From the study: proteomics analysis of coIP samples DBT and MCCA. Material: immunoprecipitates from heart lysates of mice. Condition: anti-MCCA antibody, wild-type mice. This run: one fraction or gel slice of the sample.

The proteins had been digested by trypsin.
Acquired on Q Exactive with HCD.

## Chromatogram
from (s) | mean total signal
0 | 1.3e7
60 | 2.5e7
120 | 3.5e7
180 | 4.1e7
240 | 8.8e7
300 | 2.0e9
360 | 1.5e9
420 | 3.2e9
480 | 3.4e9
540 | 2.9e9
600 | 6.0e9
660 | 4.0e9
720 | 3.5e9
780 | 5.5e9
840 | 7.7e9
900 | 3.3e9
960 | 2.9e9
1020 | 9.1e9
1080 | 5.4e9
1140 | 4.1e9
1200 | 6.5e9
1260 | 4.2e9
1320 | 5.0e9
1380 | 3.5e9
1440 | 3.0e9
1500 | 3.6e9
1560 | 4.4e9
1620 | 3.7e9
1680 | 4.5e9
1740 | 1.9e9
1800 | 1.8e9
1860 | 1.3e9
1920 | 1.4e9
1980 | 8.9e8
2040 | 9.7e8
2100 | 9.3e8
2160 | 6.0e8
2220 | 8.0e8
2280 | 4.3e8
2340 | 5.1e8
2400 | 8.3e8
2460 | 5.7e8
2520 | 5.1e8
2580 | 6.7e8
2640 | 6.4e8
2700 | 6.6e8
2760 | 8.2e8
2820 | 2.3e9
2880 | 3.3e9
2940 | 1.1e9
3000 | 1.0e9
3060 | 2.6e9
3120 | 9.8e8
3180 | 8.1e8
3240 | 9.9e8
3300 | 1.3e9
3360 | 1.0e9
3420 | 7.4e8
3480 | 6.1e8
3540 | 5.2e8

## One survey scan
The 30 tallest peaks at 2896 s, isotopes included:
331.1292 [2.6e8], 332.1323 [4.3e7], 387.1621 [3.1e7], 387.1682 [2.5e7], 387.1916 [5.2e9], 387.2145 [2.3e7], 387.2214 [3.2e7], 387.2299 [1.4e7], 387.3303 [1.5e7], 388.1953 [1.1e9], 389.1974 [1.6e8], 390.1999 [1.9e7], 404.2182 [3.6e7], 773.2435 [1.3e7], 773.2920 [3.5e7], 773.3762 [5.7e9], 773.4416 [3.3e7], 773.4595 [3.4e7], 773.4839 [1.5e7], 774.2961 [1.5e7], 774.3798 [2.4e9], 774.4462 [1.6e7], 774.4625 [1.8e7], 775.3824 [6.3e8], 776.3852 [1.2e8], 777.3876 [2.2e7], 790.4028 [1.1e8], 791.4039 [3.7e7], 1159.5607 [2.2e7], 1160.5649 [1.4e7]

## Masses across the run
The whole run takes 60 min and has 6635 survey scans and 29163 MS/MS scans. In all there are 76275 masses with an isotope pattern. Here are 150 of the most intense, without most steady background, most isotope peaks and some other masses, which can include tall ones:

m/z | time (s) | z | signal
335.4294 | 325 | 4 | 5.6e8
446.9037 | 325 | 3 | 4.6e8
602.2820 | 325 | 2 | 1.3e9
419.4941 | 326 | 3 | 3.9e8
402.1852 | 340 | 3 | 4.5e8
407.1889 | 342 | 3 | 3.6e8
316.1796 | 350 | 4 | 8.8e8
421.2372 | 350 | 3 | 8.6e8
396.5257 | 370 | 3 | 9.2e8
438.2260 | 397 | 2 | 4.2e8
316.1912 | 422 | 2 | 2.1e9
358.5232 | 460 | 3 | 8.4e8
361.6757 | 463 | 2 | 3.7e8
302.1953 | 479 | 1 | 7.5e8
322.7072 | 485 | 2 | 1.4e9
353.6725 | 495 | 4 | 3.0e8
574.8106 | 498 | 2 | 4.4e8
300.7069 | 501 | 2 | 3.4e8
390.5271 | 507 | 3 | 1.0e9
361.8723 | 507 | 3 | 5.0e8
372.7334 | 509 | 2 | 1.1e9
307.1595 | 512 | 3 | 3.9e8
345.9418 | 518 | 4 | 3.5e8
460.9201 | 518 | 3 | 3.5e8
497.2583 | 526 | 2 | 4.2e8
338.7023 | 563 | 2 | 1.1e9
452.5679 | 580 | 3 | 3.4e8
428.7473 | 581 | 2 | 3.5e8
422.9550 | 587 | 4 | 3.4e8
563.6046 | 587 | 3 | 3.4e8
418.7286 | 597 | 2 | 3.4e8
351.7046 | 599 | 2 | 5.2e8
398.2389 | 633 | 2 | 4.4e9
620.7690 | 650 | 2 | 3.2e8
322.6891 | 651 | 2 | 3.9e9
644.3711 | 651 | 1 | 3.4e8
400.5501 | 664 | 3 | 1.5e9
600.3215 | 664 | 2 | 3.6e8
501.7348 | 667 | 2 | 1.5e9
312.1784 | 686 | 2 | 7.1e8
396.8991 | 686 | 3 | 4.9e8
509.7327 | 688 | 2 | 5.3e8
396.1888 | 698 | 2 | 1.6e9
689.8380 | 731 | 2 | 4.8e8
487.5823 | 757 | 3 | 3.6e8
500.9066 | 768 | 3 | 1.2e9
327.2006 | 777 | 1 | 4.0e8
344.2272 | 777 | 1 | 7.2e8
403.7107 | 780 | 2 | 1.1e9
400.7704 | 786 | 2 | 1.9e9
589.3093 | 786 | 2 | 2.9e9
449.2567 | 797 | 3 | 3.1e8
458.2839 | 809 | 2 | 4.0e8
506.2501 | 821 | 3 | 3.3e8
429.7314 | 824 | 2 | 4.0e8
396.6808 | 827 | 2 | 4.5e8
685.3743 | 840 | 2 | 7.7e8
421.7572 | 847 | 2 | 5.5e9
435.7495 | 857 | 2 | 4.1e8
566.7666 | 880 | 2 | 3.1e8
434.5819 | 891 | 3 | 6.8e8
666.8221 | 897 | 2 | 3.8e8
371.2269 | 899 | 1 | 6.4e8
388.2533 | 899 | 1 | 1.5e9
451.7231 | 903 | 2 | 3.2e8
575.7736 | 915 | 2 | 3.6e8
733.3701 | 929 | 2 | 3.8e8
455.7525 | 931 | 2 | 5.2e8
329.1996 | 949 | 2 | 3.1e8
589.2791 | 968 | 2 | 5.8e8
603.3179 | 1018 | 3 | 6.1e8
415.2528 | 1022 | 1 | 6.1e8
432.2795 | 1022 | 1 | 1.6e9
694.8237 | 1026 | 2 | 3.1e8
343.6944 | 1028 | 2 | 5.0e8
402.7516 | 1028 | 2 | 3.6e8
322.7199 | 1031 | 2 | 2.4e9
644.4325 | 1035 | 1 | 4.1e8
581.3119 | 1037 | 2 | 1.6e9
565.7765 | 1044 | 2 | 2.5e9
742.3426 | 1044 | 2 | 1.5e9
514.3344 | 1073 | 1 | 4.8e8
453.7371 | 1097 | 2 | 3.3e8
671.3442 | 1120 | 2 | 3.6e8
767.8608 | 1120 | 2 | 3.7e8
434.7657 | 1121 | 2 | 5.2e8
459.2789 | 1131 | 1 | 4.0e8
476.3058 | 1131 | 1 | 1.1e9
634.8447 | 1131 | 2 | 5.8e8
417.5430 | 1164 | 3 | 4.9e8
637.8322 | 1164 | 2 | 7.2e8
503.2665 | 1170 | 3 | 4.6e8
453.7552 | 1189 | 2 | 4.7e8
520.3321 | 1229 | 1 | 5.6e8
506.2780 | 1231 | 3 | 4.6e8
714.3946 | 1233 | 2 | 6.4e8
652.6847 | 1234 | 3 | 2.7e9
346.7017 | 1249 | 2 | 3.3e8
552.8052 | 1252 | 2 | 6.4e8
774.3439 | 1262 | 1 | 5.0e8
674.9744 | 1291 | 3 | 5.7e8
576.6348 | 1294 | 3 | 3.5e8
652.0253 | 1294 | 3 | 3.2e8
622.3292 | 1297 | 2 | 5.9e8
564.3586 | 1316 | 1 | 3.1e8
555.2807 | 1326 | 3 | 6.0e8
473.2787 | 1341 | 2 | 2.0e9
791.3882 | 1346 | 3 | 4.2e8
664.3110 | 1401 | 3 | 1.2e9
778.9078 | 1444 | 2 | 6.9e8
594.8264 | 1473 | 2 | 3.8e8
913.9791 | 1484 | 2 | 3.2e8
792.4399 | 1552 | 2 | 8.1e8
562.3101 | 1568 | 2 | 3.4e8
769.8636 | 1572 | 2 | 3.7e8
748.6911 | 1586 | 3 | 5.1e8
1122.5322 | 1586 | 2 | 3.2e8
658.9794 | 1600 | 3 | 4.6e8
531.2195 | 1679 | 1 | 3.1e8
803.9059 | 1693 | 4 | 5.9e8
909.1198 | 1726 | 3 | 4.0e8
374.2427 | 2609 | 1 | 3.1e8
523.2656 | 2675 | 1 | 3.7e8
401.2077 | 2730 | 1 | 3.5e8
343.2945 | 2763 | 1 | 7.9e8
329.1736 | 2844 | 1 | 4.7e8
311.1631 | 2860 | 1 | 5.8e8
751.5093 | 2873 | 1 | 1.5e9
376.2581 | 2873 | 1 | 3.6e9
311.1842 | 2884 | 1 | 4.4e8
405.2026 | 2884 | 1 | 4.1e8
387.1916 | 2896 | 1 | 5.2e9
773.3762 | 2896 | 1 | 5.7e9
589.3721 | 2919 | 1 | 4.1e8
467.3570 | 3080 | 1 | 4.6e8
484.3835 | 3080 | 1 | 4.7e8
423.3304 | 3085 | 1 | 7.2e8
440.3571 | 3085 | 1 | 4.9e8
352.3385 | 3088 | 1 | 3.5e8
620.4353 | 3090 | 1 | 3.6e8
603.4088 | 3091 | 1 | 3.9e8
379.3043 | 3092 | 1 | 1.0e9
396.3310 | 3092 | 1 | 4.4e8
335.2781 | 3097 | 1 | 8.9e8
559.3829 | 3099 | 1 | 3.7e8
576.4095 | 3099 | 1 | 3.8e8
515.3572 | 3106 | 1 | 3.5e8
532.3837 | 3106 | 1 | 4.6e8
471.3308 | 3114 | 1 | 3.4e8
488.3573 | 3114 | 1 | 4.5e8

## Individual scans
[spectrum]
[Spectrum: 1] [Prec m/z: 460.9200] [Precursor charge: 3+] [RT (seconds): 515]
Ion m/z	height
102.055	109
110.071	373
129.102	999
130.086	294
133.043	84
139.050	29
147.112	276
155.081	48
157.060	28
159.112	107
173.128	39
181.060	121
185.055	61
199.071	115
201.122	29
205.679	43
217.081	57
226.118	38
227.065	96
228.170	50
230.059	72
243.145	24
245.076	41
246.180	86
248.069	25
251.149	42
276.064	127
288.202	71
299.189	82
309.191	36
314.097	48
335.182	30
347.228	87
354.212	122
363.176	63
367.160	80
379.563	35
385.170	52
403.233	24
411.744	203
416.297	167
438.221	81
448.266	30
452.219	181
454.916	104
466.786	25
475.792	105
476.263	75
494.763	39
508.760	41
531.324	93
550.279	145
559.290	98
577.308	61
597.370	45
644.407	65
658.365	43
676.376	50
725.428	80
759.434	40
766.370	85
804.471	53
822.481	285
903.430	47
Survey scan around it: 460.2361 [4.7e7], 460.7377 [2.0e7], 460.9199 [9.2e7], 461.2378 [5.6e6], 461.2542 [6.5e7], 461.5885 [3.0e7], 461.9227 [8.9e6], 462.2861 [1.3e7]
Peak identities: 147.112 -> y1, 246.180 -> y2, 347.228 -> y3, 597.370 -> y5, 299.189 -> y5^2, 725.428 -> y7, 822.481 -> y8, 411.744 -> y8^2, 475.792 -> y9^2, 379.563 -> y11^3, 245.076 -> b2, 129.102 -> y1-18, 130.086 -> y1-17, 228.170 -> y2-18, 354.212 -> y7-18^2, 804.471 -> y8-18, 403.233 -> y8-17^2, 466.786 -> y9-18^2, 227.065 -> b2-18, 314.097 -> b3-18, 766.370 -> b8-18, 903.430 -> b9-18, 452.219 -> b9-18^2, 508.760 -> b10-18^2, 102.055 -> a1, 217.081 -> a2, 454.916 -> precursor-18^3, 155.081 -> internal PG, 173.128 -> internal TV-28, 201.122 -> internal TV, 226.118 -> internal PGA, 251.149 -> internal HL, 363.176 -> internal PGAH, 476.263 -> internal PGAHL, 577.308 -> internal PGAHLT, 110.071 -> imm. H
Proposed peptide: EDSVKPGAHLTVK
Chance of being right: 0.99
Likely interfering peptide: C[Carbamidomethyl]DIDIRK, charge 2, m/z 460.24; its peaks: 276.064 -> b2, 416.297 -> y3, 531.324 -> y4, 644.407 -> y5, 759.434 -> y6

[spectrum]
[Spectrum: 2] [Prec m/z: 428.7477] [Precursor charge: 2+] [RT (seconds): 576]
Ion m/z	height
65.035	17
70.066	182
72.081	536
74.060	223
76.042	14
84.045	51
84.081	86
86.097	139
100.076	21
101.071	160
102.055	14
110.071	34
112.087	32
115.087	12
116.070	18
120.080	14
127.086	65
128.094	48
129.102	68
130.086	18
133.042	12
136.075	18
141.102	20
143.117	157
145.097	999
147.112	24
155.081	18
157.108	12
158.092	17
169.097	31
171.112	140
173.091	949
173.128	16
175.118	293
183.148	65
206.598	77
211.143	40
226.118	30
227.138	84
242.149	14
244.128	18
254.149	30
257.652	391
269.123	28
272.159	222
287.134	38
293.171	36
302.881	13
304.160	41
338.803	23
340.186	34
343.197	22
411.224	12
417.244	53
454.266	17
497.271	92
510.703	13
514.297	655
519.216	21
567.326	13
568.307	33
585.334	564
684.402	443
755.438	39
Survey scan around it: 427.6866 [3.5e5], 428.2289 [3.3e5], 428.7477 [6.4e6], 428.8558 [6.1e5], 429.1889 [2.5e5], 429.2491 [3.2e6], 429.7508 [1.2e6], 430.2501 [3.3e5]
Peak identities: 175.118 -> y1, 304.160 -> y2, 417.244 -> y3, 514.297 -> y4, 257.652 -> y4^2, 585.334 -> y5, 293.171 -> y5^2, 684.402 -> y6, 755.438 -> y7, 173.091 -> b2, 272.159 -> b3, 343.197 -> b4, 157.108 -> y1-18, 158.092 -> y1-17, 287.134 -> y2-17, 497.271 -> y4-17, 567.326 -> y5-18, 568.307 -> y5-17, 155.081 -> b2-18, 254.149 -> b3-18, 74.060 -> a1, 145.097 -> a2, 141.102 -> internal AP-28, 143.117 -> internal AV-28, 169.097 -> internal AP, 171.112 -> internal AV, 183.148 -> internal PI-28, 211.143 -> internal PI, 242.149 -> internal AVA, 340.186 -> internal PIE, 411.224 -> internal APIE, 70.066 -> imm. P, 72.081 -> imm. V, 84.045 -> imm. E-18, 86.097 -> imm. L/I, 102.055 -> imm. E, 112.087 -> imm. R-17
Proposed peptide: TAVAPIER
Chance of being right: 0.99

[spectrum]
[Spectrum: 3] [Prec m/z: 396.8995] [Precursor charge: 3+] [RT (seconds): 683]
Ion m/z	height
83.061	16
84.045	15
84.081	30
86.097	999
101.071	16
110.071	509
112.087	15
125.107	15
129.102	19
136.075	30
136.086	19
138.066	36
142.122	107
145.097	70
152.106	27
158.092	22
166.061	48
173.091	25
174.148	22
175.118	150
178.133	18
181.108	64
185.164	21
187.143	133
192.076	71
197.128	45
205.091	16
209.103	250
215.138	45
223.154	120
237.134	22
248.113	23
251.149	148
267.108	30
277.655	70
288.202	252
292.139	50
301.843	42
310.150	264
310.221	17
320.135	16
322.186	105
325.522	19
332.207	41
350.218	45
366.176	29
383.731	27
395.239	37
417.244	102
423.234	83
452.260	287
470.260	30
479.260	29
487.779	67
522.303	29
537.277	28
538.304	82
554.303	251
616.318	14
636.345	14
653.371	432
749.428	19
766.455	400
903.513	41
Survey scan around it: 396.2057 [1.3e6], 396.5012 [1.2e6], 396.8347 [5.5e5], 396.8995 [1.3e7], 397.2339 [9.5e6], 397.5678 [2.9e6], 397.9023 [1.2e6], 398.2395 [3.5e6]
Peak identities: 175.118 -> y1, 288.202 -> y2, 417.244 -> y3, 554.303 -> y4, 277.655 -> y4^2, 653.371 -> y5, 766.455 -> y6, 383.731 -> y6^2, 903.513 -> y7, 452.260 -> y7^2, 301.843 -> y7^3, 487.779 -> y8^2, 325.522 -> y8^3, 538.304 -> y9^2, 215.138 -> b2, 423.234 -> b4, 158.092 -> y1-17, 537.277 -> y4-17, 636.345 -> y5-17, 749.428 -> y6-17, 197.128 -> b2-18, 187.143 -> a2, 395.239 -> a4, 145.097 -> internal TA-28, 173.091 -> internal TA, 181.108 -> internal AH-28, 209.103 -> internal AH, 223.154 -> internal HL-28, 237.134 -> internal VH, 251.149 -> internal HL, 267.108 -> internal HE, 292.139 -> internal TAH-18, 310.150 -> internal TAH, 322.186 -> internal AHL, 350.218 -> internal HLV, 366.176 -> internal VHE, 479.260 -> internal LVHE, 84.045 -> imm. E-18, 86.097 -> imm. L/I, 110.071 -> imm. H, 112.087 -> imm. R-17
Proposed peptide: ITAHLVHELR
Chance of being right: 0.99

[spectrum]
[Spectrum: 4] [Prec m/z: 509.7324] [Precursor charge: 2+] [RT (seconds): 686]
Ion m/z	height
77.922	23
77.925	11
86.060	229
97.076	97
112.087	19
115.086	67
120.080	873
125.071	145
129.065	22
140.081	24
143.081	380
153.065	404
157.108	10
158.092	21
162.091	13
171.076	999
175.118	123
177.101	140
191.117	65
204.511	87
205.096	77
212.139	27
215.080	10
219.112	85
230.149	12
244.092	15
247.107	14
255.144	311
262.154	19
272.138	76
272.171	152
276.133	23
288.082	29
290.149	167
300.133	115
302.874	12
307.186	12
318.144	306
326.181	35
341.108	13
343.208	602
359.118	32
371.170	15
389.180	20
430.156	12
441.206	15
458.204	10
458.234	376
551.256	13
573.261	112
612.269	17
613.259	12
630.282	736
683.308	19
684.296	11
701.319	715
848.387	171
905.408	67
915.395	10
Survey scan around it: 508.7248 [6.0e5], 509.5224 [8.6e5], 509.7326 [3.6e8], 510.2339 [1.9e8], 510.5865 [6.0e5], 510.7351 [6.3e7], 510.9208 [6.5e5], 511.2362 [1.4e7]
Peak identities: 175.118 -> y1, 262.154 -> y2, 630.282 -> y5, 701.319 -> y6, 318.144 -> b3, 389.180 -> b4, 157.108 -> y1-18, 158.092 -> y1-17, 612.269 -> y5-18, 613.259 -> y5-17, 683.308 -> y6-18, 684.296 -> y6-17, 300.133 -> b3-18, 371.170 -> b4-18, 290.149 -> a3, 112.087 -> imm. R-17
Proposed peptide: M[Oxidation]IGAC[Carbamidomethyl]HASR
Chance of being right: 0.80
Lower-ranked matches: anything else 0.20

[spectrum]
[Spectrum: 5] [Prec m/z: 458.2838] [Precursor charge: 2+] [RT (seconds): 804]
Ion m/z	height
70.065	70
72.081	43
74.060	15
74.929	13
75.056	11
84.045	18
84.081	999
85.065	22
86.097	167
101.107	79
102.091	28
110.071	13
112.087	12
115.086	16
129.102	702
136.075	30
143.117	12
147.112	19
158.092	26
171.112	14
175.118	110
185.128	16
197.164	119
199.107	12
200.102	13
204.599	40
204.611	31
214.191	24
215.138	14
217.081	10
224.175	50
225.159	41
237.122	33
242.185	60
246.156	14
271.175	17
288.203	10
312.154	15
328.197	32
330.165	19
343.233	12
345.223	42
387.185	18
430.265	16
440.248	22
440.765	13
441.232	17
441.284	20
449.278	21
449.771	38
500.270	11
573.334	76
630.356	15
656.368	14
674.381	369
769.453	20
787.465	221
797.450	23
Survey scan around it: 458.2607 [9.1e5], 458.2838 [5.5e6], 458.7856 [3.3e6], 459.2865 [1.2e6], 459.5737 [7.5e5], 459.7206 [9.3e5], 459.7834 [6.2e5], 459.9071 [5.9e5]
Peak identities: 175.118 -> y1, 288.203 -> y2, 345.223 -> y3, 573.334 -> y5, 674.381 -> y6, 787.465 -> y7, 242.185 -> b2, 343.233 -> b3, 158.092 -> y1-17, 271.175 -> y2-17, 328.197 -> y3-17, 441.284 -> y4-17, 656.368 -> y6-18, 769.453 -> y7-18, 224.175 -> b2-18, 225.159 -> b2-17, 440.248 -> b4-18, 441.232 -> b4-17, 101.107 -> a1, 214.191 -> a2, 449.278 -> precursor-18^2, 449.771 -> precursor-17^2, 312.154 -> internal LTD-18, 330.165 -> internal LTD, 387.185 -> internal TDIG, 74.060 -> imm. T, 84.081 -> imm. K-17, 86.097 -> imm. L/I, 112.087 -> imm. R-17
Proposed peptide: KLTDIGIR
Chance of being right: 0.98

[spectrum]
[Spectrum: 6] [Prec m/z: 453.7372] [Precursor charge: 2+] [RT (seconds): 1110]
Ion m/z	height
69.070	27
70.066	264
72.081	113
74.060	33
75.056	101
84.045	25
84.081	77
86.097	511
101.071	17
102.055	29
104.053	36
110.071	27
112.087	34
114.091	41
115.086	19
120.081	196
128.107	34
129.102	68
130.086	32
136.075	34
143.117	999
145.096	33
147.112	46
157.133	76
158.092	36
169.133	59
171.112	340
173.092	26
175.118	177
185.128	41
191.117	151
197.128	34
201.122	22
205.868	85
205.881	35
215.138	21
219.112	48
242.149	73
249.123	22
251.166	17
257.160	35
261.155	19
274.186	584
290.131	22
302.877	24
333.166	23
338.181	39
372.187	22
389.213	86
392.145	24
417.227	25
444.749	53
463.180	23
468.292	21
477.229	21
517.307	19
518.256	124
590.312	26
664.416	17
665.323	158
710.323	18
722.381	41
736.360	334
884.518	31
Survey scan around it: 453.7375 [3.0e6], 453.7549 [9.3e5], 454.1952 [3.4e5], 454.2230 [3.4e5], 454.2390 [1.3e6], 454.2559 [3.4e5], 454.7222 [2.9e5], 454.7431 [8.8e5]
Peak identities: 175.118 -> y1, 274.186 -> y2, 665.323 -> y5, 333.166 -> y5^2, 736.360 -> y6, 171.112 -> b2, 242.149 -> b3, 389.213 -> b4, 518.256 -> b5, 158.092 -> y1-17, 257.160 -> y2-17, 372.187 -> y3-17, 143.117 -> a2, 157.133 -> internal IA-28, 185.128 -> internal IA, 191.117 -> internal AF-28, 219.112 -> internal AF, 392.145 -> internal FED, 463.180 -> internal AFED, 72.081 -> imm. V, 84.045 -> imm. E-18, 86.097 -> imm. L/I, 102.055 -> imm. E, 112.087 -> imm. R-17, 120.081 -> imm. F
Proposed peptide: GIAFEDVR
Chance of being right: 0.99

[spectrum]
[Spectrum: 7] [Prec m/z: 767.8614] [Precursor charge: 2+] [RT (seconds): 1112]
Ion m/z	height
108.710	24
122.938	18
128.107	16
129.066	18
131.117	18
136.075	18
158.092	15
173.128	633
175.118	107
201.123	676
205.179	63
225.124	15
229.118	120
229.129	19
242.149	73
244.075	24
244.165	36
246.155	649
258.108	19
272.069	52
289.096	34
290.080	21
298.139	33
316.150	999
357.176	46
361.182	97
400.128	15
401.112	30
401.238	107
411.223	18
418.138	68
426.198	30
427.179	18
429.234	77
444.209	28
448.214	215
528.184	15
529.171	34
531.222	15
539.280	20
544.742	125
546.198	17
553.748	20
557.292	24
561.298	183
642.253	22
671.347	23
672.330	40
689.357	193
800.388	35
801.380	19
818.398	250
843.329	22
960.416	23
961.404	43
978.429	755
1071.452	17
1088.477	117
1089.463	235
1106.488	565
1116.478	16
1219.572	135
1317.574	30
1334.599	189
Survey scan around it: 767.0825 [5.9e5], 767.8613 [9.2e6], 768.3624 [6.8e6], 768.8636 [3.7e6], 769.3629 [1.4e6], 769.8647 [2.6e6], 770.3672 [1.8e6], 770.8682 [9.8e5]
Peak identities: 175.118 -> y1, 246.155 -> y2, 361.182 -> y3, 448.214 -> y4, 561.298 -> y5, 689.357 -> y6, 818.398 -> y7, 978.429 -> y8, 1106.488 -> y9, 553.748 -> y9^2, 1219.572 -> y10, 1334.599 -> y11, 201.123 -> b2, 316.150 -> b3, 429.234 -> b4, 557.292 -> b5, 158.092 -> y1-17, 229.129 -> y2-17, 671.347 -> y6-18, 672.330 -> y6-17, 800.388 -> y7-18, 801.380 -> y7-17, 960.416 -> y8-18, 961.404 -> y8-17, 1088.477 -> y9-18, 1089.463 -> y9-17, 544.742 -> y9-18^2, 1317.574 -> y11-17, 298.139 -> b3-18, 411.223 -> b4-18, 539.280 -> b5-18, 173.128 -> a2, 401.238 -> a4, 229.118 -> internal LD, 242.149 -> internal IQ, 258.108 -> internal EQ, 272.069 -> internal C[Carbamidomethyl]E-18, 289.096 -> internal QC[Carbamidomethyl], 290.080 -> internal C[Carbamidomethyl]E, 357.176 -> internal DIQ, 400.128 -> internal QC[Carbamidomethyl]E-18, 418.138 -> internal QC[Carbamidomethyl]E, 444.209 -> internal QLSD, 531.222 -> internal IQC[Carbamidomethyl]E, 546.198 -> internal QC[Carbamidomethyl]EQ
Proposed peptide: SLDIQC[Carbamidomethyl]EQLSDAR
Chance of being right: 0.99

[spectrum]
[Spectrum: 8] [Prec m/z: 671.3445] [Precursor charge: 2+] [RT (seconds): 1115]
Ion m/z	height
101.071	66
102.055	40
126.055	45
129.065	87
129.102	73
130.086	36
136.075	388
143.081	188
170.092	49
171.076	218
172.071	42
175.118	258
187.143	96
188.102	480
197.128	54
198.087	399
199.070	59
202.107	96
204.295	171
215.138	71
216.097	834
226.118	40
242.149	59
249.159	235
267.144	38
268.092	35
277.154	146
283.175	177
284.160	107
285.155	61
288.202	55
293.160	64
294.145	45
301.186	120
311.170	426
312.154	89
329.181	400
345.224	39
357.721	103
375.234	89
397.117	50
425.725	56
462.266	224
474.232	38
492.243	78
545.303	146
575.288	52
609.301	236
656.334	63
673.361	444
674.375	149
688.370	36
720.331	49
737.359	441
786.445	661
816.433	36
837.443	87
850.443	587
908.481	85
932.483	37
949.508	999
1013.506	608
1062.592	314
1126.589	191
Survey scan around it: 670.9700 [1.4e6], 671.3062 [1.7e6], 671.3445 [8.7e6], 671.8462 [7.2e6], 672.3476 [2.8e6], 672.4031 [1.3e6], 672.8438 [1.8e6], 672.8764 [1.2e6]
Peak identities: 175.118 -> y1, 288.202 -> y2, 375.234 -> y3, 462.266 -> y4, 609.301 -> y5, 737.359 -> y6, 850.443 -> y7, 425.725 -> y7^2, 1013.506 -> y8, 1126.589 -> y9, 216.097 -> b2, 329.181 -> b3, 492.243 -> b4, 545.303 -> y5-64, 673.361 -> y6-64, 720.331 -> y6-17, 786.445 -> y7-64, 949.508 -> y8-64, 1062.592 -> y9-64, 198.087 -> b2-18, 199.070 -> b2-17, 311.170 -> b3-18, 312.154 -> b3-17, 474.232 -> b4-18, 188.102 -> a2, 301.186 -> a3, 187.143 -> internal TL-28, 197.128 -> internal TL-18, 215.138 -> internal TL, 242.149 -> internal LQ, 249.159 -> internal LY-28, 277.154 -> internal LY, 101.071 -> imm. Q, 136.075 -> imm. Y
Proposed peptide: NTLYLQM[Oxidation]SSLR
Chance of being right: 0.99

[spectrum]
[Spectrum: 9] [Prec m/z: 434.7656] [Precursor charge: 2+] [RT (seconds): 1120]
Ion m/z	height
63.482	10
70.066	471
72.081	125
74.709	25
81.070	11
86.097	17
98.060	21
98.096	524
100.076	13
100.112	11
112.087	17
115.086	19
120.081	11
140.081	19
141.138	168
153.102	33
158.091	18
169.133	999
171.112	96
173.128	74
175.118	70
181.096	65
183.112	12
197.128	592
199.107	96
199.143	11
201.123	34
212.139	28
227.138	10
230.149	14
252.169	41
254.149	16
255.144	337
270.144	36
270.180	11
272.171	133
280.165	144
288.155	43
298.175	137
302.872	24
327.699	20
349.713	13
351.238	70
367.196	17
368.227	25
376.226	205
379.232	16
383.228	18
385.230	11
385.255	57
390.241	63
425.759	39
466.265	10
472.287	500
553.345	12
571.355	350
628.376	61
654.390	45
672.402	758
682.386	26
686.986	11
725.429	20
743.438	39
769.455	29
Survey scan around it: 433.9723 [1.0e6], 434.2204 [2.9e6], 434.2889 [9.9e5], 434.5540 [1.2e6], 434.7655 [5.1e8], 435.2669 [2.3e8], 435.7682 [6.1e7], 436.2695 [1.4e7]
Peak identities: 175.118 -> y1, 272.171 -> y2, 385.255 -> y3, 472.287 -> y4, 571.355 -> y5, 672.402 -> y6, 743.438 -> y7, 197.128 -> b2, 298.175 -> b3, 158.091 -> y1-17, 255.144 -> y2-17, 368.227 -> y3-17, 553.345 -> y5-18, 654.390 -> y6-18, 327.699 -> y6-18^2, 725.429 -> y7-18, 280.165 -> b3-18, 379.232 -> b4-18, 466.265 -> b5-18, 98.096 -> a1, 169.133 -> a2, 270.180 -> a3, 425.759 -> precursor-18^2, 173.128 -> internal TV-28, 183.112 -> internal TV-18, 201.123 -> internal TV, 270.144 -> internal TVS-18, 288.155 -> internal TVS, 70.066 -> imm. P, 72.081 -> imm. V, 86.097 -> imm. L/I, 112.087 -> imm. R-17
Proposed peptide: [Delta:H(2)C(2)]-VATVSLPR
Chance of being right: 0.85
Lower-ranked matches: anything else 0.15

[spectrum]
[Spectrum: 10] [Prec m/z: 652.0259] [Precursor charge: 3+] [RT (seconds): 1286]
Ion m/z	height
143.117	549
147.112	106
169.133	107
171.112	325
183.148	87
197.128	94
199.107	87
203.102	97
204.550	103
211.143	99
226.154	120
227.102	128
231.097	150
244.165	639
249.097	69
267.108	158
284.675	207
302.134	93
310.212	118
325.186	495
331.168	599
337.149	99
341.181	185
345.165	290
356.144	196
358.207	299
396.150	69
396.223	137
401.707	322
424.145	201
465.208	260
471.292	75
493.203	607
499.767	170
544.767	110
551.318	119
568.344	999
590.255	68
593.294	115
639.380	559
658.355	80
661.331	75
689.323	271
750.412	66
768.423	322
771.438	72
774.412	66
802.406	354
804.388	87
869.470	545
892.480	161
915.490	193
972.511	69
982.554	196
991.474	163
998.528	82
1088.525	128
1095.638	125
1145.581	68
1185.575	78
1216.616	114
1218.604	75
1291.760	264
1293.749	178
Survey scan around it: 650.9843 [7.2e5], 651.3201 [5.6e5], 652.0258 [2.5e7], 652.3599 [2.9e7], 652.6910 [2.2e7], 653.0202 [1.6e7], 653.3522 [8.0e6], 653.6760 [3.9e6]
Peak identities: 147.112 -> y1, 244.165 -> y2, 358.207 -> y3, 471.292 -> y4, 568.344 -> y5, 284.675 -> y5^2, 639.380 -> y6, 768.423 -> y7, 869.470 -> y8, 982.554 -> y9, 1095.638 -> y10, 1291.760 -> y12, 892.480 -> y16^2, 171.112 -> b2, 972.511 -> b9, 226.154 -> y2-18, 341.181 -> y3-17, 551.318 -> y5-17, 750.412 -> y7-18, 143.117 -> a2, 169.133 -> internal PV-28, 183.148 -> internal PL-28, 197.128 -> internal PV, 199.107 -> internal PE-28, 203.102 -> internal TE-28, 211.143 -> internal PL, 227.102 -> internal PE, 231.097 -> internal TE, 249.097 -> internal EH-18, 267.108 -> internal EH, 302.134 -> internal TEA, 310.212 -> internal PVL, 325.186 -> internal PLN, 356.144 -> internal PEE, 396.150 -> internal EEH, 396.223 -> internal APLN, 493.203 -> internal PEEH, 590.255 -> internal PEEHP, 689.323 -> internal PEEHPV
Proposed peptide: VAPEEHPVLLTEAPLNPK
Chance of being right: 0.90
Lower-ranked matches: VAPDEHPILLTEAPLNPK 0.05

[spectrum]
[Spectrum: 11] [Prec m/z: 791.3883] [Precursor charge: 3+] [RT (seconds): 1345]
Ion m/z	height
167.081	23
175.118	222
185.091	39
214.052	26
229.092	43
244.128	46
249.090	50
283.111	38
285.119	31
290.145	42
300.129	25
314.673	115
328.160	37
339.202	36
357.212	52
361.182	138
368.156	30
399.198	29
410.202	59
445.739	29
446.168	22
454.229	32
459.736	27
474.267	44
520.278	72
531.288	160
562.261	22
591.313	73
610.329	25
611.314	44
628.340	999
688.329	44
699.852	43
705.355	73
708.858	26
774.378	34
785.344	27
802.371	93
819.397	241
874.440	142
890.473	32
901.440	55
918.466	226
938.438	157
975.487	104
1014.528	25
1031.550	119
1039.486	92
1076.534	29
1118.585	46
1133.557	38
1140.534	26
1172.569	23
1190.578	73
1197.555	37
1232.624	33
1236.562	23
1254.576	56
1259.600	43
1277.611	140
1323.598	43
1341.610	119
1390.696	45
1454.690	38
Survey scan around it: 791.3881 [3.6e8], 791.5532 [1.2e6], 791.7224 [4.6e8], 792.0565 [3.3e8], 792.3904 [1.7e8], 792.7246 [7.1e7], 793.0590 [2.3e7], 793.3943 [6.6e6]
Peak identities: 175.118 -> y1, 290.145 -> y2, 361.182 -> y3, 474.267 -> y4, 531.288 -> y5, 628.340 -> y6, 314.673 -> y6^2, 938.438 -> y8, 1039.486 -> y9, 1140.534 -> y10, 1197.555 -> y11, 1254.576 -> y12, 1341.610 -> y13, 1454.690 -> y14, 244.128 -> b2, 357.212 -> b3, 520.278 -> b4, 591.313 -> b5, 705.355 -> b6, 819.397 -> b7, 410.202 -> b7^2, 918.466 -> b8, 459.736 -> b8^2, 1031.550 -> b9, 1118.585 -> b10, 1232.624 -> b12, 610.329 -> y6-18, 611.314 -> y6-17, 774.378 -> y7-17, 874.440 -> y8-64, 975.487 -> y9-64, 1076.534 -> y10-64, 562.261 -> y10-17^2, 1133.557 -> y11-64, 1190.578 -> y12-64, 1236.562 -> y12-18, 1277.611 -> y13-64, 1323.598 -> y13-18, 1390.696 -> y14-64, 339.202 -> b3-18, 688.329 -> b6-17, 802.371 -> b7-17, 901.440 -> b8-17, 1014.528 -> b9-17, 708.858 -> b14-18^2, 890.473 -> a8, 229.092 -> internal NN, 249.090 -> internal TM[Oxidation], 300.129 -> internal ANN, 328.160 -> internal NNV, 399.198 -> internal ANNV, 454.229 -> internal PGIAD
Proposed peptide: KDLYANNVLSGGTTM[Oxidation]YPGIADR
Chance of being right: 0.99

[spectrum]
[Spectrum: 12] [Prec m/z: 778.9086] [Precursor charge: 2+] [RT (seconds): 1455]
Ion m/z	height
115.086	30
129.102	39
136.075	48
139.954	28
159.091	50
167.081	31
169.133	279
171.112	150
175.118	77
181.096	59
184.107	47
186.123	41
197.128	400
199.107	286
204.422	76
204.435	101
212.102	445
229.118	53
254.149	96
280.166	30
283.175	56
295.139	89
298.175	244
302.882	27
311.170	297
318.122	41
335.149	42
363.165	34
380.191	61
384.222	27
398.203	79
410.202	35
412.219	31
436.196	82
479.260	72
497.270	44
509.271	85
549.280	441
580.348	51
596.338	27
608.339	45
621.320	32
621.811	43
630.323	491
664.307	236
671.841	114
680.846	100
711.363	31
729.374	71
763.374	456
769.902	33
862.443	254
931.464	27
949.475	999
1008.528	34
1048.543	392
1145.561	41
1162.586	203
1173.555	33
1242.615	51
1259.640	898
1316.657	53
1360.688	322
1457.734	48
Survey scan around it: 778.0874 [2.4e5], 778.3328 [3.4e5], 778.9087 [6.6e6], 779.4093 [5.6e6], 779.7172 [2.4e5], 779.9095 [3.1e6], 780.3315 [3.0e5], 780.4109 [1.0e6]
Peak identities: 175.118 -> y1, 335.149 -> y2, 436.196 -> y3, 549.280 -> y4, 664.307 -> y5, 763.374 -> y6, 862.443 -> y7, 949.475 -> y8, 1048.543 -> y9, 1162.586 -> y10, 1259.640 -> y11, 630.323 -> y11^2, 1360.688 -> y12, 680.846 -> y12^2, 1457.734 -> y13, 729.374 -> y13^2, 197.128 -> b2, 298.175 -> b3, 509.271 -> b5, 608.339 -> b6, 1008.528 -> b10, 318.122 -> y2-17, 931.464 -> y8-18, 1145.561 -> y10-17, 1242.615 -> y11-17, 621.320 -> y11-18^2, 621.811 -> y11-17^2, 671.841 -> y12-18^2, 280.166 -> b3-18, 169.133 -> a2, 580.348 -> a6, 769.902 -> precursor-18^2, 171.112 -> internal PT-28, 181.096 -> internal PT-18, 184.107 -> internal PN-28, 199.107 -> internal PT, 212.102 -> internal PN, 229.118 -> internal DL, 311.170 -> internal PNV, 398.203 -> internal PNVS, 410.202 -> internal PTPN, 412.219 -> internal TPNV, 497.270 -> internal PNVSV, 596.338 -> internal PNVSVV
Proposed peptide: VPTPNVSVVDLTC[Carbamidomethyl]R
Chance of being right: 0.99

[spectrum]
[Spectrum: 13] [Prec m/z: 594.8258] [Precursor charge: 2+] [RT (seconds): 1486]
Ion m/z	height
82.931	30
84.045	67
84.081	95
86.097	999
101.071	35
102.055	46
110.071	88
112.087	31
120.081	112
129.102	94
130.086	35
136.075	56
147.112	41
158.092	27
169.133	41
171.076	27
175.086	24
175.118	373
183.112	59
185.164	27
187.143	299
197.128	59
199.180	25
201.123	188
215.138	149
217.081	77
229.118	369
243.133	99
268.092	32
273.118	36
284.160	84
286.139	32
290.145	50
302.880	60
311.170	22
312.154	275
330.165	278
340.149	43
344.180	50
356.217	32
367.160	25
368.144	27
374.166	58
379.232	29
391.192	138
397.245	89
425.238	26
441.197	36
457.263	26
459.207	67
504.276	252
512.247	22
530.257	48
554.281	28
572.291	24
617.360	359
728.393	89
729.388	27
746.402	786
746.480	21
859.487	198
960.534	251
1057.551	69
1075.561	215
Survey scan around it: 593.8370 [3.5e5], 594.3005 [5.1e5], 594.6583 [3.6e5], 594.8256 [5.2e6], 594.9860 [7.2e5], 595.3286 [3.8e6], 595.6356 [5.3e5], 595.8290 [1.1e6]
Peak identities: 175.118 -> y1, 290.145 -> y2, 391.192 -> y3, 504.276 -> y4, 617.360 -> y5, 746.402 -> y6, 859.487 -> y7, 960.534 -> y8, 1075.561 -> y9, 229.118 -> b2, 330.165 -> b3, 572.291 -> b5, 158.092 -> y1-17, 273.118 -> y2-17, 374.166 -> y3-17, 728.393 -> y6-18, 1057.551 -> y9-18, 312.154 -> b3-18, 425.238 -> b4-18, 554.281 -> b5-18, 201.123 -> a2, 187.143 -> internal TI-28, 197.128 -> internal TI-18, 215.138 -> internal TI, 217.081 -> internal DT, 243.133 -> internal IE, 344.180 -> internal TIE, 356.217 -> internal IEI, 457.263 -> internal TIEI, 459.207 -> internal DTIE, 84.045 -> imm. E-18, 86.097 -> imm. L/I, 102.055 -> imm. E, 112.087 -> imm. R-17
Proposed peptide: IDTIEIITDR
Chance of being right: 0.99

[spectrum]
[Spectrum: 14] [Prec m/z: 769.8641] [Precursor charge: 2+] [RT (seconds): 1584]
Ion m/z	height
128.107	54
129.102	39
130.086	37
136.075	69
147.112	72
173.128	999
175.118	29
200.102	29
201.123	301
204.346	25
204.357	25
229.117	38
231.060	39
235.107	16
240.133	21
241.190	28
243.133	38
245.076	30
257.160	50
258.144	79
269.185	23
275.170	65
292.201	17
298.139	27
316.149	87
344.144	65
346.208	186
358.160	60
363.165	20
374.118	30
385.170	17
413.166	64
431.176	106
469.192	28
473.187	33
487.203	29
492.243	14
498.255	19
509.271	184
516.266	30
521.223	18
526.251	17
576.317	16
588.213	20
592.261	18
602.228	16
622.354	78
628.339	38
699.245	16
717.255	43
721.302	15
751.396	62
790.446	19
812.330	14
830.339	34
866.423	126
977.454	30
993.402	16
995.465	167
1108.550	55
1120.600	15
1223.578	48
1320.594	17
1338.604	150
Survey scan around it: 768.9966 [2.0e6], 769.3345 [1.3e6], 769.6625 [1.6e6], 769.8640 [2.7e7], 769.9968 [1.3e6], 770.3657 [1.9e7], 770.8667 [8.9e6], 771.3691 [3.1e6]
Peak identities: 147.112 -> y1, 275.170 -> y2, 346.208 -> y3, 509.271 -> y4, 622.354 -> y5, 751.396 -> y6, 866.423 -> y7, 995.465 -> y8, 1108.550 -> y9, 1223.578 -> y10, 1338.604 -> y11, 201.123 -> b2, 316.149 -> b3, 431.176 -> b4, 129.102 -> y1-18, 130.086 -> y1-17, 257.160 -> y2-18, 258.144 -> y2-17, 492.243 -> y4-17, 977.454 -> y8-18, 1320.594 -> y11-18, 298.139 -> b3-18, 413.166 -> b4-18, 526.251 -> b5-18, 173.128 -> a2, 200.102 -> internal AQ, 229.117 -> internal ID, 231.060 -> internal DD, 235.107 -> internal YA, 243.133 -> internal LE, 245.076 -> internal ED, 344.144 -> internal IDD, 358.160 -> internal DLE, 363.165 -> internal YAQ, 374.118 -> internal EDE, 473.187 -> internal DDLE, 487.203 -> internal LEDE, 521.223 -> internal DELY, 136.075 -> imm. Y
Proposed peptide: SIDDLEDELYAQK
Chance of being right: 0.99

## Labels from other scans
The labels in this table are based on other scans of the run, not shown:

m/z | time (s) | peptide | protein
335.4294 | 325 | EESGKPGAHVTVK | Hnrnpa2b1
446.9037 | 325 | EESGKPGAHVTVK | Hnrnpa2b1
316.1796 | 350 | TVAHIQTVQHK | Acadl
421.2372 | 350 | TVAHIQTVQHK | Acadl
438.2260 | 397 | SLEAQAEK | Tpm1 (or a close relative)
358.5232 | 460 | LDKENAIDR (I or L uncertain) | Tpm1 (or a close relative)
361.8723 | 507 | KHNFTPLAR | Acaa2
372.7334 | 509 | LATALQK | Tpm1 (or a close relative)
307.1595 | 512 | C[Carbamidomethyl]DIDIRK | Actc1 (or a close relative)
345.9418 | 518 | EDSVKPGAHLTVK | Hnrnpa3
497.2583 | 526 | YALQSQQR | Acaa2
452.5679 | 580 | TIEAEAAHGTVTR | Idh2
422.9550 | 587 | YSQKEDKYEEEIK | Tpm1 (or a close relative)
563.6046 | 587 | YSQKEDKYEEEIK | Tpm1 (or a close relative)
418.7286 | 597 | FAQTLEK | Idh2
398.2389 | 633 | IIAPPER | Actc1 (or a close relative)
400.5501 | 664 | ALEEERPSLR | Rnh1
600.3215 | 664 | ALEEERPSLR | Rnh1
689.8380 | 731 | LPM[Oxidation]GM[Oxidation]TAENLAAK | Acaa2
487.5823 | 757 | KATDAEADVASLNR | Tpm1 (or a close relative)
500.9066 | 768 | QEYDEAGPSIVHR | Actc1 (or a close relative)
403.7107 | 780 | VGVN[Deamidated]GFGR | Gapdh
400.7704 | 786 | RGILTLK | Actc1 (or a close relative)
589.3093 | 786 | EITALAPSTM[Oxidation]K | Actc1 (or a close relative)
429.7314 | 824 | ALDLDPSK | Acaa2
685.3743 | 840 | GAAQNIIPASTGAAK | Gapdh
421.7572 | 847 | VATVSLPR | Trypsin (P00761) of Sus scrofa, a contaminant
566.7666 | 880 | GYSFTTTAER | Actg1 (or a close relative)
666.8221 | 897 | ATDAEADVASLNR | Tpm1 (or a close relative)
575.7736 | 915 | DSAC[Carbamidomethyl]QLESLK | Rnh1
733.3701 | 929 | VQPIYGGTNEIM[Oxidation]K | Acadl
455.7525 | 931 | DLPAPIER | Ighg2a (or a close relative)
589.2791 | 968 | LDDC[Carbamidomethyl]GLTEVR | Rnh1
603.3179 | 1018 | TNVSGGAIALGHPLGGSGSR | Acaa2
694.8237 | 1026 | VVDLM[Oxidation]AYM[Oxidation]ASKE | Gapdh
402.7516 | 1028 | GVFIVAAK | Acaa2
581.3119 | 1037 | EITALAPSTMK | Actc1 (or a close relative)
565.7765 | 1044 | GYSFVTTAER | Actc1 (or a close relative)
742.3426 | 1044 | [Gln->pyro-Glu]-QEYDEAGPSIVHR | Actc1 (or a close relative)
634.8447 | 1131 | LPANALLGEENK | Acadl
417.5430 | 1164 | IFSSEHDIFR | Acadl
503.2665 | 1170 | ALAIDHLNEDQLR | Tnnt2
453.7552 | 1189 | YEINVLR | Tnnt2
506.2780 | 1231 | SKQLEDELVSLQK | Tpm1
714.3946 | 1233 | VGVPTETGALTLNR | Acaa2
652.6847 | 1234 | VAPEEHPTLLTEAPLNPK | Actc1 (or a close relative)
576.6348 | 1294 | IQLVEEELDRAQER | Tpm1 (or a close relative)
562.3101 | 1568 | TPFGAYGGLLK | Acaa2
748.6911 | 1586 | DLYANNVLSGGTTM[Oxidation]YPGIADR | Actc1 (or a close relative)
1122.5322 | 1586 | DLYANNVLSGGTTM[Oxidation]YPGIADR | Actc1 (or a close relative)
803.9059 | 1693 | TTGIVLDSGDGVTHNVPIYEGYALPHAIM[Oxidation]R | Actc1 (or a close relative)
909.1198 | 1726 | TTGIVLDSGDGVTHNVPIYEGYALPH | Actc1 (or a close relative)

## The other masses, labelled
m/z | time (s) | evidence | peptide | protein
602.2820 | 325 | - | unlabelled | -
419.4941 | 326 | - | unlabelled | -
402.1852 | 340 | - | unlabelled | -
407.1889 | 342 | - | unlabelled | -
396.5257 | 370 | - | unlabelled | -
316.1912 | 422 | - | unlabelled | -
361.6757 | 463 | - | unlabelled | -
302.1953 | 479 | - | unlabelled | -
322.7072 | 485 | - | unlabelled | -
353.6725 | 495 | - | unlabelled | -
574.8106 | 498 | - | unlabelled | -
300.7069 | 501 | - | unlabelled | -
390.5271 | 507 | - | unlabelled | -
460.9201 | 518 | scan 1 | EDSVKPGAHLTVK | Hnrnpa3
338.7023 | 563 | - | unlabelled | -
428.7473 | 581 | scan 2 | TAVAPIER | Slc25a4 (or a close relative)
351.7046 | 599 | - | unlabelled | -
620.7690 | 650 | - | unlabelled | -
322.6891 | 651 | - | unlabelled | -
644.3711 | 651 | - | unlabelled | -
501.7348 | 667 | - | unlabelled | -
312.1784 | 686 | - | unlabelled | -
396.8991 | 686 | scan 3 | ITAHLVHELR | Acaa2
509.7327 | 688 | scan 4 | M[Oxidation]IGAC[Carbamidomethyl]HASR (uncertain) | Thrb (or a close relative), if the peptide is right
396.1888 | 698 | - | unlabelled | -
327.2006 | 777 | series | probably a PEG-type polymer or detergent, one of a series 44.026 Da apart in neutral mass | -
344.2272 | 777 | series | probably a PEG-type polymer or detergent, one of a series 44.026 Da apart in neutral mass | -
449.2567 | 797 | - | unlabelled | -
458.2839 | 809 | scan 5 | KLTDIGIR | a variant or close relative of Acadl
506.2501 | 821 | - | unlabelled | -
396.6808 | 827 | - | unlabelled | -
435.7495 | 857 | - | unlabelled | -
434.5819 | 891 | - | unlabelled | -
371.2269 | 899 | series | probably a PEG-type polymer or detergent, one of a series 44.026 Da apart in neutral mass | -
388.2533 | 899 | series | probably a PEG-type polymer or detergent, one of a series 44.026 Da apart in neutral mass | -
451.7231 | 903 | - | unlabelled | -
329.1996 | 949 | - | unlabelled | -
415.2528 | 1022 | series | probably a PEG-type polymer or detergent, one of a series 44.026 Da apart in neutral mass | -
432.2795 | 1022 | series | probably a PEG-type polymer or detergent, one of a series 44.026 Da apart in neutral mass | -
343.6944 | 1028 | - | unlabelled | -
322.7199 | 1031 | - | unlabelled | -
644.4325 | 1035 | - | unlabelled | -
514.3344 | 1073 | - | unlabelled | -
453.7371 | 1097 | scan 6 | GIAFEDVR | Acadm
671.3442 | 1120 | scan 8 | NTLYLQM[Oxidation]SSLR | Ig heavy chain V region 5-76 (P18529)
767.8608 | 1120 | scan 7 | SLDIQC[Carbamidomethyl]EQLSDAR | Rnh1
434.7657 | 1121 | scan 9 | [Delta:H(2)C(2)]-VATVSLPR | Trypsin (P00761) of Sus scrofa, a contaminant
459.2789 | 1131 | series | probably a PEG-type polymer or detergent, one of a series 44.026 Da apart in neutral mass | -
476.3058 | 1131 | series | probably a PEG-type polymer or detergent, one of a series 44.026 Da apart in neutral mass | -
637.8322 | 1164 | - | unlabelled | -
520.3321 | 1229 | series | probably a PEG-type polymer or detergent, one of a series 44.026 Da apart in neutral mass | -
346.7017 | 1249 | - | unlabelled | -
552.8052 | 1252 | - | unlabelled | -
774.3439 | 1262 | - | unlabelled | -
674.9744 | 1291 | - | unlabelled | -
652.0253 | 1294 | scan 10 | VAPEEHPVLLTEAPLNPK | Actg1 (or a close relative)
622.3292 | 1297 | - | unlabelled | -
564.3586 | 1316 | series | probably a PEG-type polymer or detergent, one of a series 44.026 Da apart in neutral mass | -
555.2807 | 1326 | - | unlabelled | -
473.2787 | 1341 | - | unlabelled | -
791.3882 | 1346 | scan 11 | KDLYANNVLSGGTTM[Oxidation]YPGIADR | Actc1 (or a close relative)
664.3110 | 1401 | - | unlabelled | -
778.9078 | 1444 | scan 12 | VPTPNVSVVDLTC[Carbamidomethyl]R | Gapdh (or a close relative)
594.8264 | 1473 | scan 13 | IDTIEIITDR | Hnrnpa2b1
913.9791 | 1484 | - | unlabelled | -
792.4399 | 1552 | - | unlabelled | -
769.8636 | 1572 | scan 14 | SIDDLEDELYAQK | Tpm1
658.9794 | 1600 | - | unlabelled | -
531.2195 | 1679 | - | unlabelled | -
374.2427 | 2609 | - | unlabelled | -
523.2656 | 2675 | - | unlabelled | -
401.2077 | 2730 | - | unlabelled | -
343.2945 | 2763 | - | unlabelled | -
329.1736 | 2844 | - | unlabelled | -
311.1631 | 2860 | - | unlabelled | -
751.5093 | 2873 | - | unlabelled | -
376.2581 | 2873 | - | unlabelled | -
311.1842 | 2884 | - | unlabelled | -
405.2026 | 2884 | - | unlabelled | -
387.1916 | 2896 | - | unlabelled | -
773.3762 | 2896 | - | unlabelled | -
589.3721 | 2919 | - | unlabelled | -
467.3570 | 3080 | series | probably a PEG-type polymer or detergent, one of a series 44.026 Da apart in neutral mass | -
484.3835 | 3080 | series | probably a PEG-type polymer or detergent, one of a series 44.026 Da apart in neutral mass | -
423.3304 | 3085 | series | probably a PEG-type polymer or detergent, one of a series 44.026 Da apart in neutral mass | -
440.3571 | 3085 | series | probably a PEG-type polymer or detergent, one of a series 44.026 Da apart in neutral mass | -
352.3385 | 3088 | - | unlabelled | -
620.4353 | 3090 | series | probably a PEG-type polymer or detergent, one of a series 44.026 Da apart in neutral mass | -
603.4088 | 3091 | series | probably a PEG-type polymer or detergent, one of a series 44.026 Da apart in neutral mass | -
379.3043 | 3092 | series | probably a PEG-type polymer or detergent, one of a series 44.026 Da apart in neutral mass | -
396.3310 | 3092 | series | probably a PEG-type polymer or detergent, one of a series 44.026 Da apart in neutral mass | -
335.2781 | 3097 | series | probably a PEG-type polymer or detergent, one of a series 44.026 Da apart in neutral mass | -
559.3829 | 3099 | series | probably a PEG-type polymer or detergent, one of a series 44.026 Da apart in neutral mass | -
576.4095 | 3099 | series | probably a PEG-type polymer or detergent, one of a series 44.026 Da apart in neutral mass | -
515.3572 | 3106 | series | probably a PEG-type polymer or detergent, one of a series 44.026 Da apart in neutral mass | -
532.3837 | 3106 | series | probably a PEG-type polymer or detergent, one of a series 44.026 Da apart in neutral mass | -
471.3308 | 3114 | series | probably a PEG-type polymer or detergent, one of a series 44.026 Da apart in neutral mass | -
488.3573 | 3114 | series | probably a PEG-type polymer or detergent, one of a series 44.026 Da apart in neutral mass | -

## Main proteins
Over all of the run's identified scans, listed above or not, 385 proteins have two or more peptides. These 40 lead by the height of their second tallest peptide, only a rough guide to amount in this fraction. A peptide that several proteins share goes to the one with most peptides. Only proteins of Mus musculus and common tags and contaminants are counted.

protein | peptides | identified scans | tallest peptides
Actin, alpha cardiac muscle 1 (Actc1, P68033) (or a close relative) | 89 | 513 | 4.4e9 3.2e9 3.1e9
Glyceraldehyde-3-phosphate dehydrogenase (Gapdh, P16858) | 37 | 177 | 1.1e9 1.1e9 7.7e8
Tropomyosin alpha-1 chain (Tpm1, P58771) | 57 | 239 | 1.1e9 8.4e8 4.6e8
3-ketoacyl-CoA thiolase, mitochondrial (Acaa2, Q8BWT1) | 52 | 221 | 6.4e8 6.1e8 5.0e8
Long-chain specific acyl-CoA dehydrogenase, mitochondrial (Acadl, P51174) | 33 | 204 | 8.8e8 5.8e8 4.9e8
Ribonuclease inhibitor (Rnh1, Q91VI7) | 13 | 64 | 1.5e9 5.8e8 5.7e8
Immunoglobulin heavy constant gamma 2A (Ighg2a, P01865) (or a close relative) | 34 | 108 | 5.9e8 5.2e8 1.9e8
Troponin T, cardiac muscle (Tnnt2, P50752) | 25 | 129 | 4.7e8 4.6e8 2.3e8
Heterogeneous nuclear ribonucleoproteins A2/B1 (Hnrnpa2b1, O88569) | 40 | 163 | 5.6e8 3.8e8 3.0e8
Ig heavy chain V region 5-76 (P18529) | 5 | 16 | 4.4e8 3.6e8 4.4e6
Isocitrate dehydrogenase [NADP], mitochondrial (Idh2, P54071) | 34 | 115 | 3.4e8 3.4e8 2.8e8
Actin, cytoplasmic 2 (Actg1, P63260) | 13 | 47 | 3.2e8 3.1e8 1.1e8
Medium-chain specific acyl-CoA dehydrogenase, mitochondrial (Acadm, P45952) | 27 | 102 | 3.3e8 3.0e8 2.7e8
ADP/ATP translocase 1 (Slc25a4, P48962) | 21 | 55 | 3.5e8 2.8e8 1.4e8
Heterogeneous nuclear ribonucleoprotein D0 (Hnrnpd, Q60668) | 24 | 80 | 3.2e8 2.5e8 2.4e8
Heterogeneous nuclear ribonucleoprotein A3 (Hnrnpa3, Q8BG05) | 31 | 96 | 3.5e8 2.0e8 2.0e8
Elongation factor Tu, mitochondrial (Tufm, Q8BFR5) | 33 | 97 | 3.1e8 1.9e8 1.7e8
Electron transfer flavoprotein subunit alpha, mitochondrial (Etfa, Q99LC5) | 28 | 76 | 2.1e8 1.9e8 1.8e8
Cytochrome b-c1 complex subunit 2, mitochondrial (Uqcrc2, Q9DB77) | 21 | 69 | 1.8e8 1.8e8 1.5e8
Isocitrate dehydrogenase [NAD] subunit, mitochondrial (Idh3b, Q91VA7) | 24 | 66 | 2.1e8 1.7e8 1.7e8
Myosin-6 (Myh6, Q02566) | 103 | 190 | 1.5e8 1.4e8 1.1e8
Acetyl-CoA acetyltransferase, mitochondrial (Acat1, Q8QZT1) | 22 | 59 | 1.4e8 1.3e8 1.0e8
Heterogeneous nuclear ribonucleoprotein A/B (Hnrnpab, Q99020) | 17 | 49 | 2.3e8 1.2e8 1.0e8
Myozenin-2 (Myoz2, Q9JJW5) | 18 | 42 | 1.6e8 1.2e8 7.3e7
Keratin, type II cytoskeletal 1 (KRT1, P04264, Homo sapiens), a common contaminant | 36 | 79 | 1.1e8 1.1e8 9.1e7
Keratin, type I cytoskeletal 10 (KRT10, P13645, Homo sapiens), a common contaminant | 33 | 73 | 1.7e8 1.1e8 9.7e7
Succinate--CoA ligase [ADP-forming] subunit beta, mitochondrial (Sucla2, Q9Z2I9) | 28 | 62 | 1.1e8 1.0e8 8.9e7
Heterogeneous nuclear ribonucleoproteins C1/C2 (Hnrnpc, Q9Z204) | 16 | 33 | 9.7e7 9.5e7 7.0e7
Trypsin (P00761, Sus scrofa), a common contaminant | 10 | 57 | 5.5e9 9.3e7 2.9e7
ATP synthase F(1) complex subunit gamma, mitochondrial (Atp5f1c, Q91VR2) | 12 | 30 | 9.4e7 9.2e7 6.6e7
Trifunctional enzyme subunit beta, mitochondrial (Hadhb, Q99JY0) | 27 | 61 | 8.9e7 8.3e7 8.0e7
Immunoglobulin kappa constant (Igkc, P01837) | 6 | 20 | 7.8e7 7.8e7 5.5e7
Heterogeneous nuclear ribonucleoprotein H3 (Hnrnph3, D3Z3N4) | 12 | 29 | 1.1e8 7.6e7 7.1e7
Creatine kinase S-type, mitochondrial (Ckmt2, Q6P8J7) | 20 | 55 | 1.3e8 6.6e7 3.3e7
Pyruvate dehydrogenase E1 component subunit alpha, somatic form, mitochondrial (Pdha1, P35486) | 21 | 42 | 7.8e7 6.3e7 4.7e7
L-lactate dehydrogenase B chain (Ldhb, P16125) | 15 | 32 | 1.0e8 6.1e7 6.0e7
Pyruvate dehydrogenase E1 component subunit beta, mitochondrial (Pdhb, Q9D051) | 18 | 35 | 6.4e7 5.2e7 4.4e7
Succinate--CoA ligase [ADP/GDP-forming] subunit alpha, mitochondrial (Suclg1, Q9WUM5) | 12 | 29 | 6.7e7 5.2e7 2.0e7
D-beta-hydroxybutyrate dehydrogenase, mitochondrial (Bdh1, Q80XN0) | 16 | 33 | 6.0e7 5.1e7 5.1e7
Keratin, type I cytoskeletal 14 (KRT14, P02533, Homo sapiens), a common contaminant | 27 | 43 | 7.2e7 4.7e7 4.6e7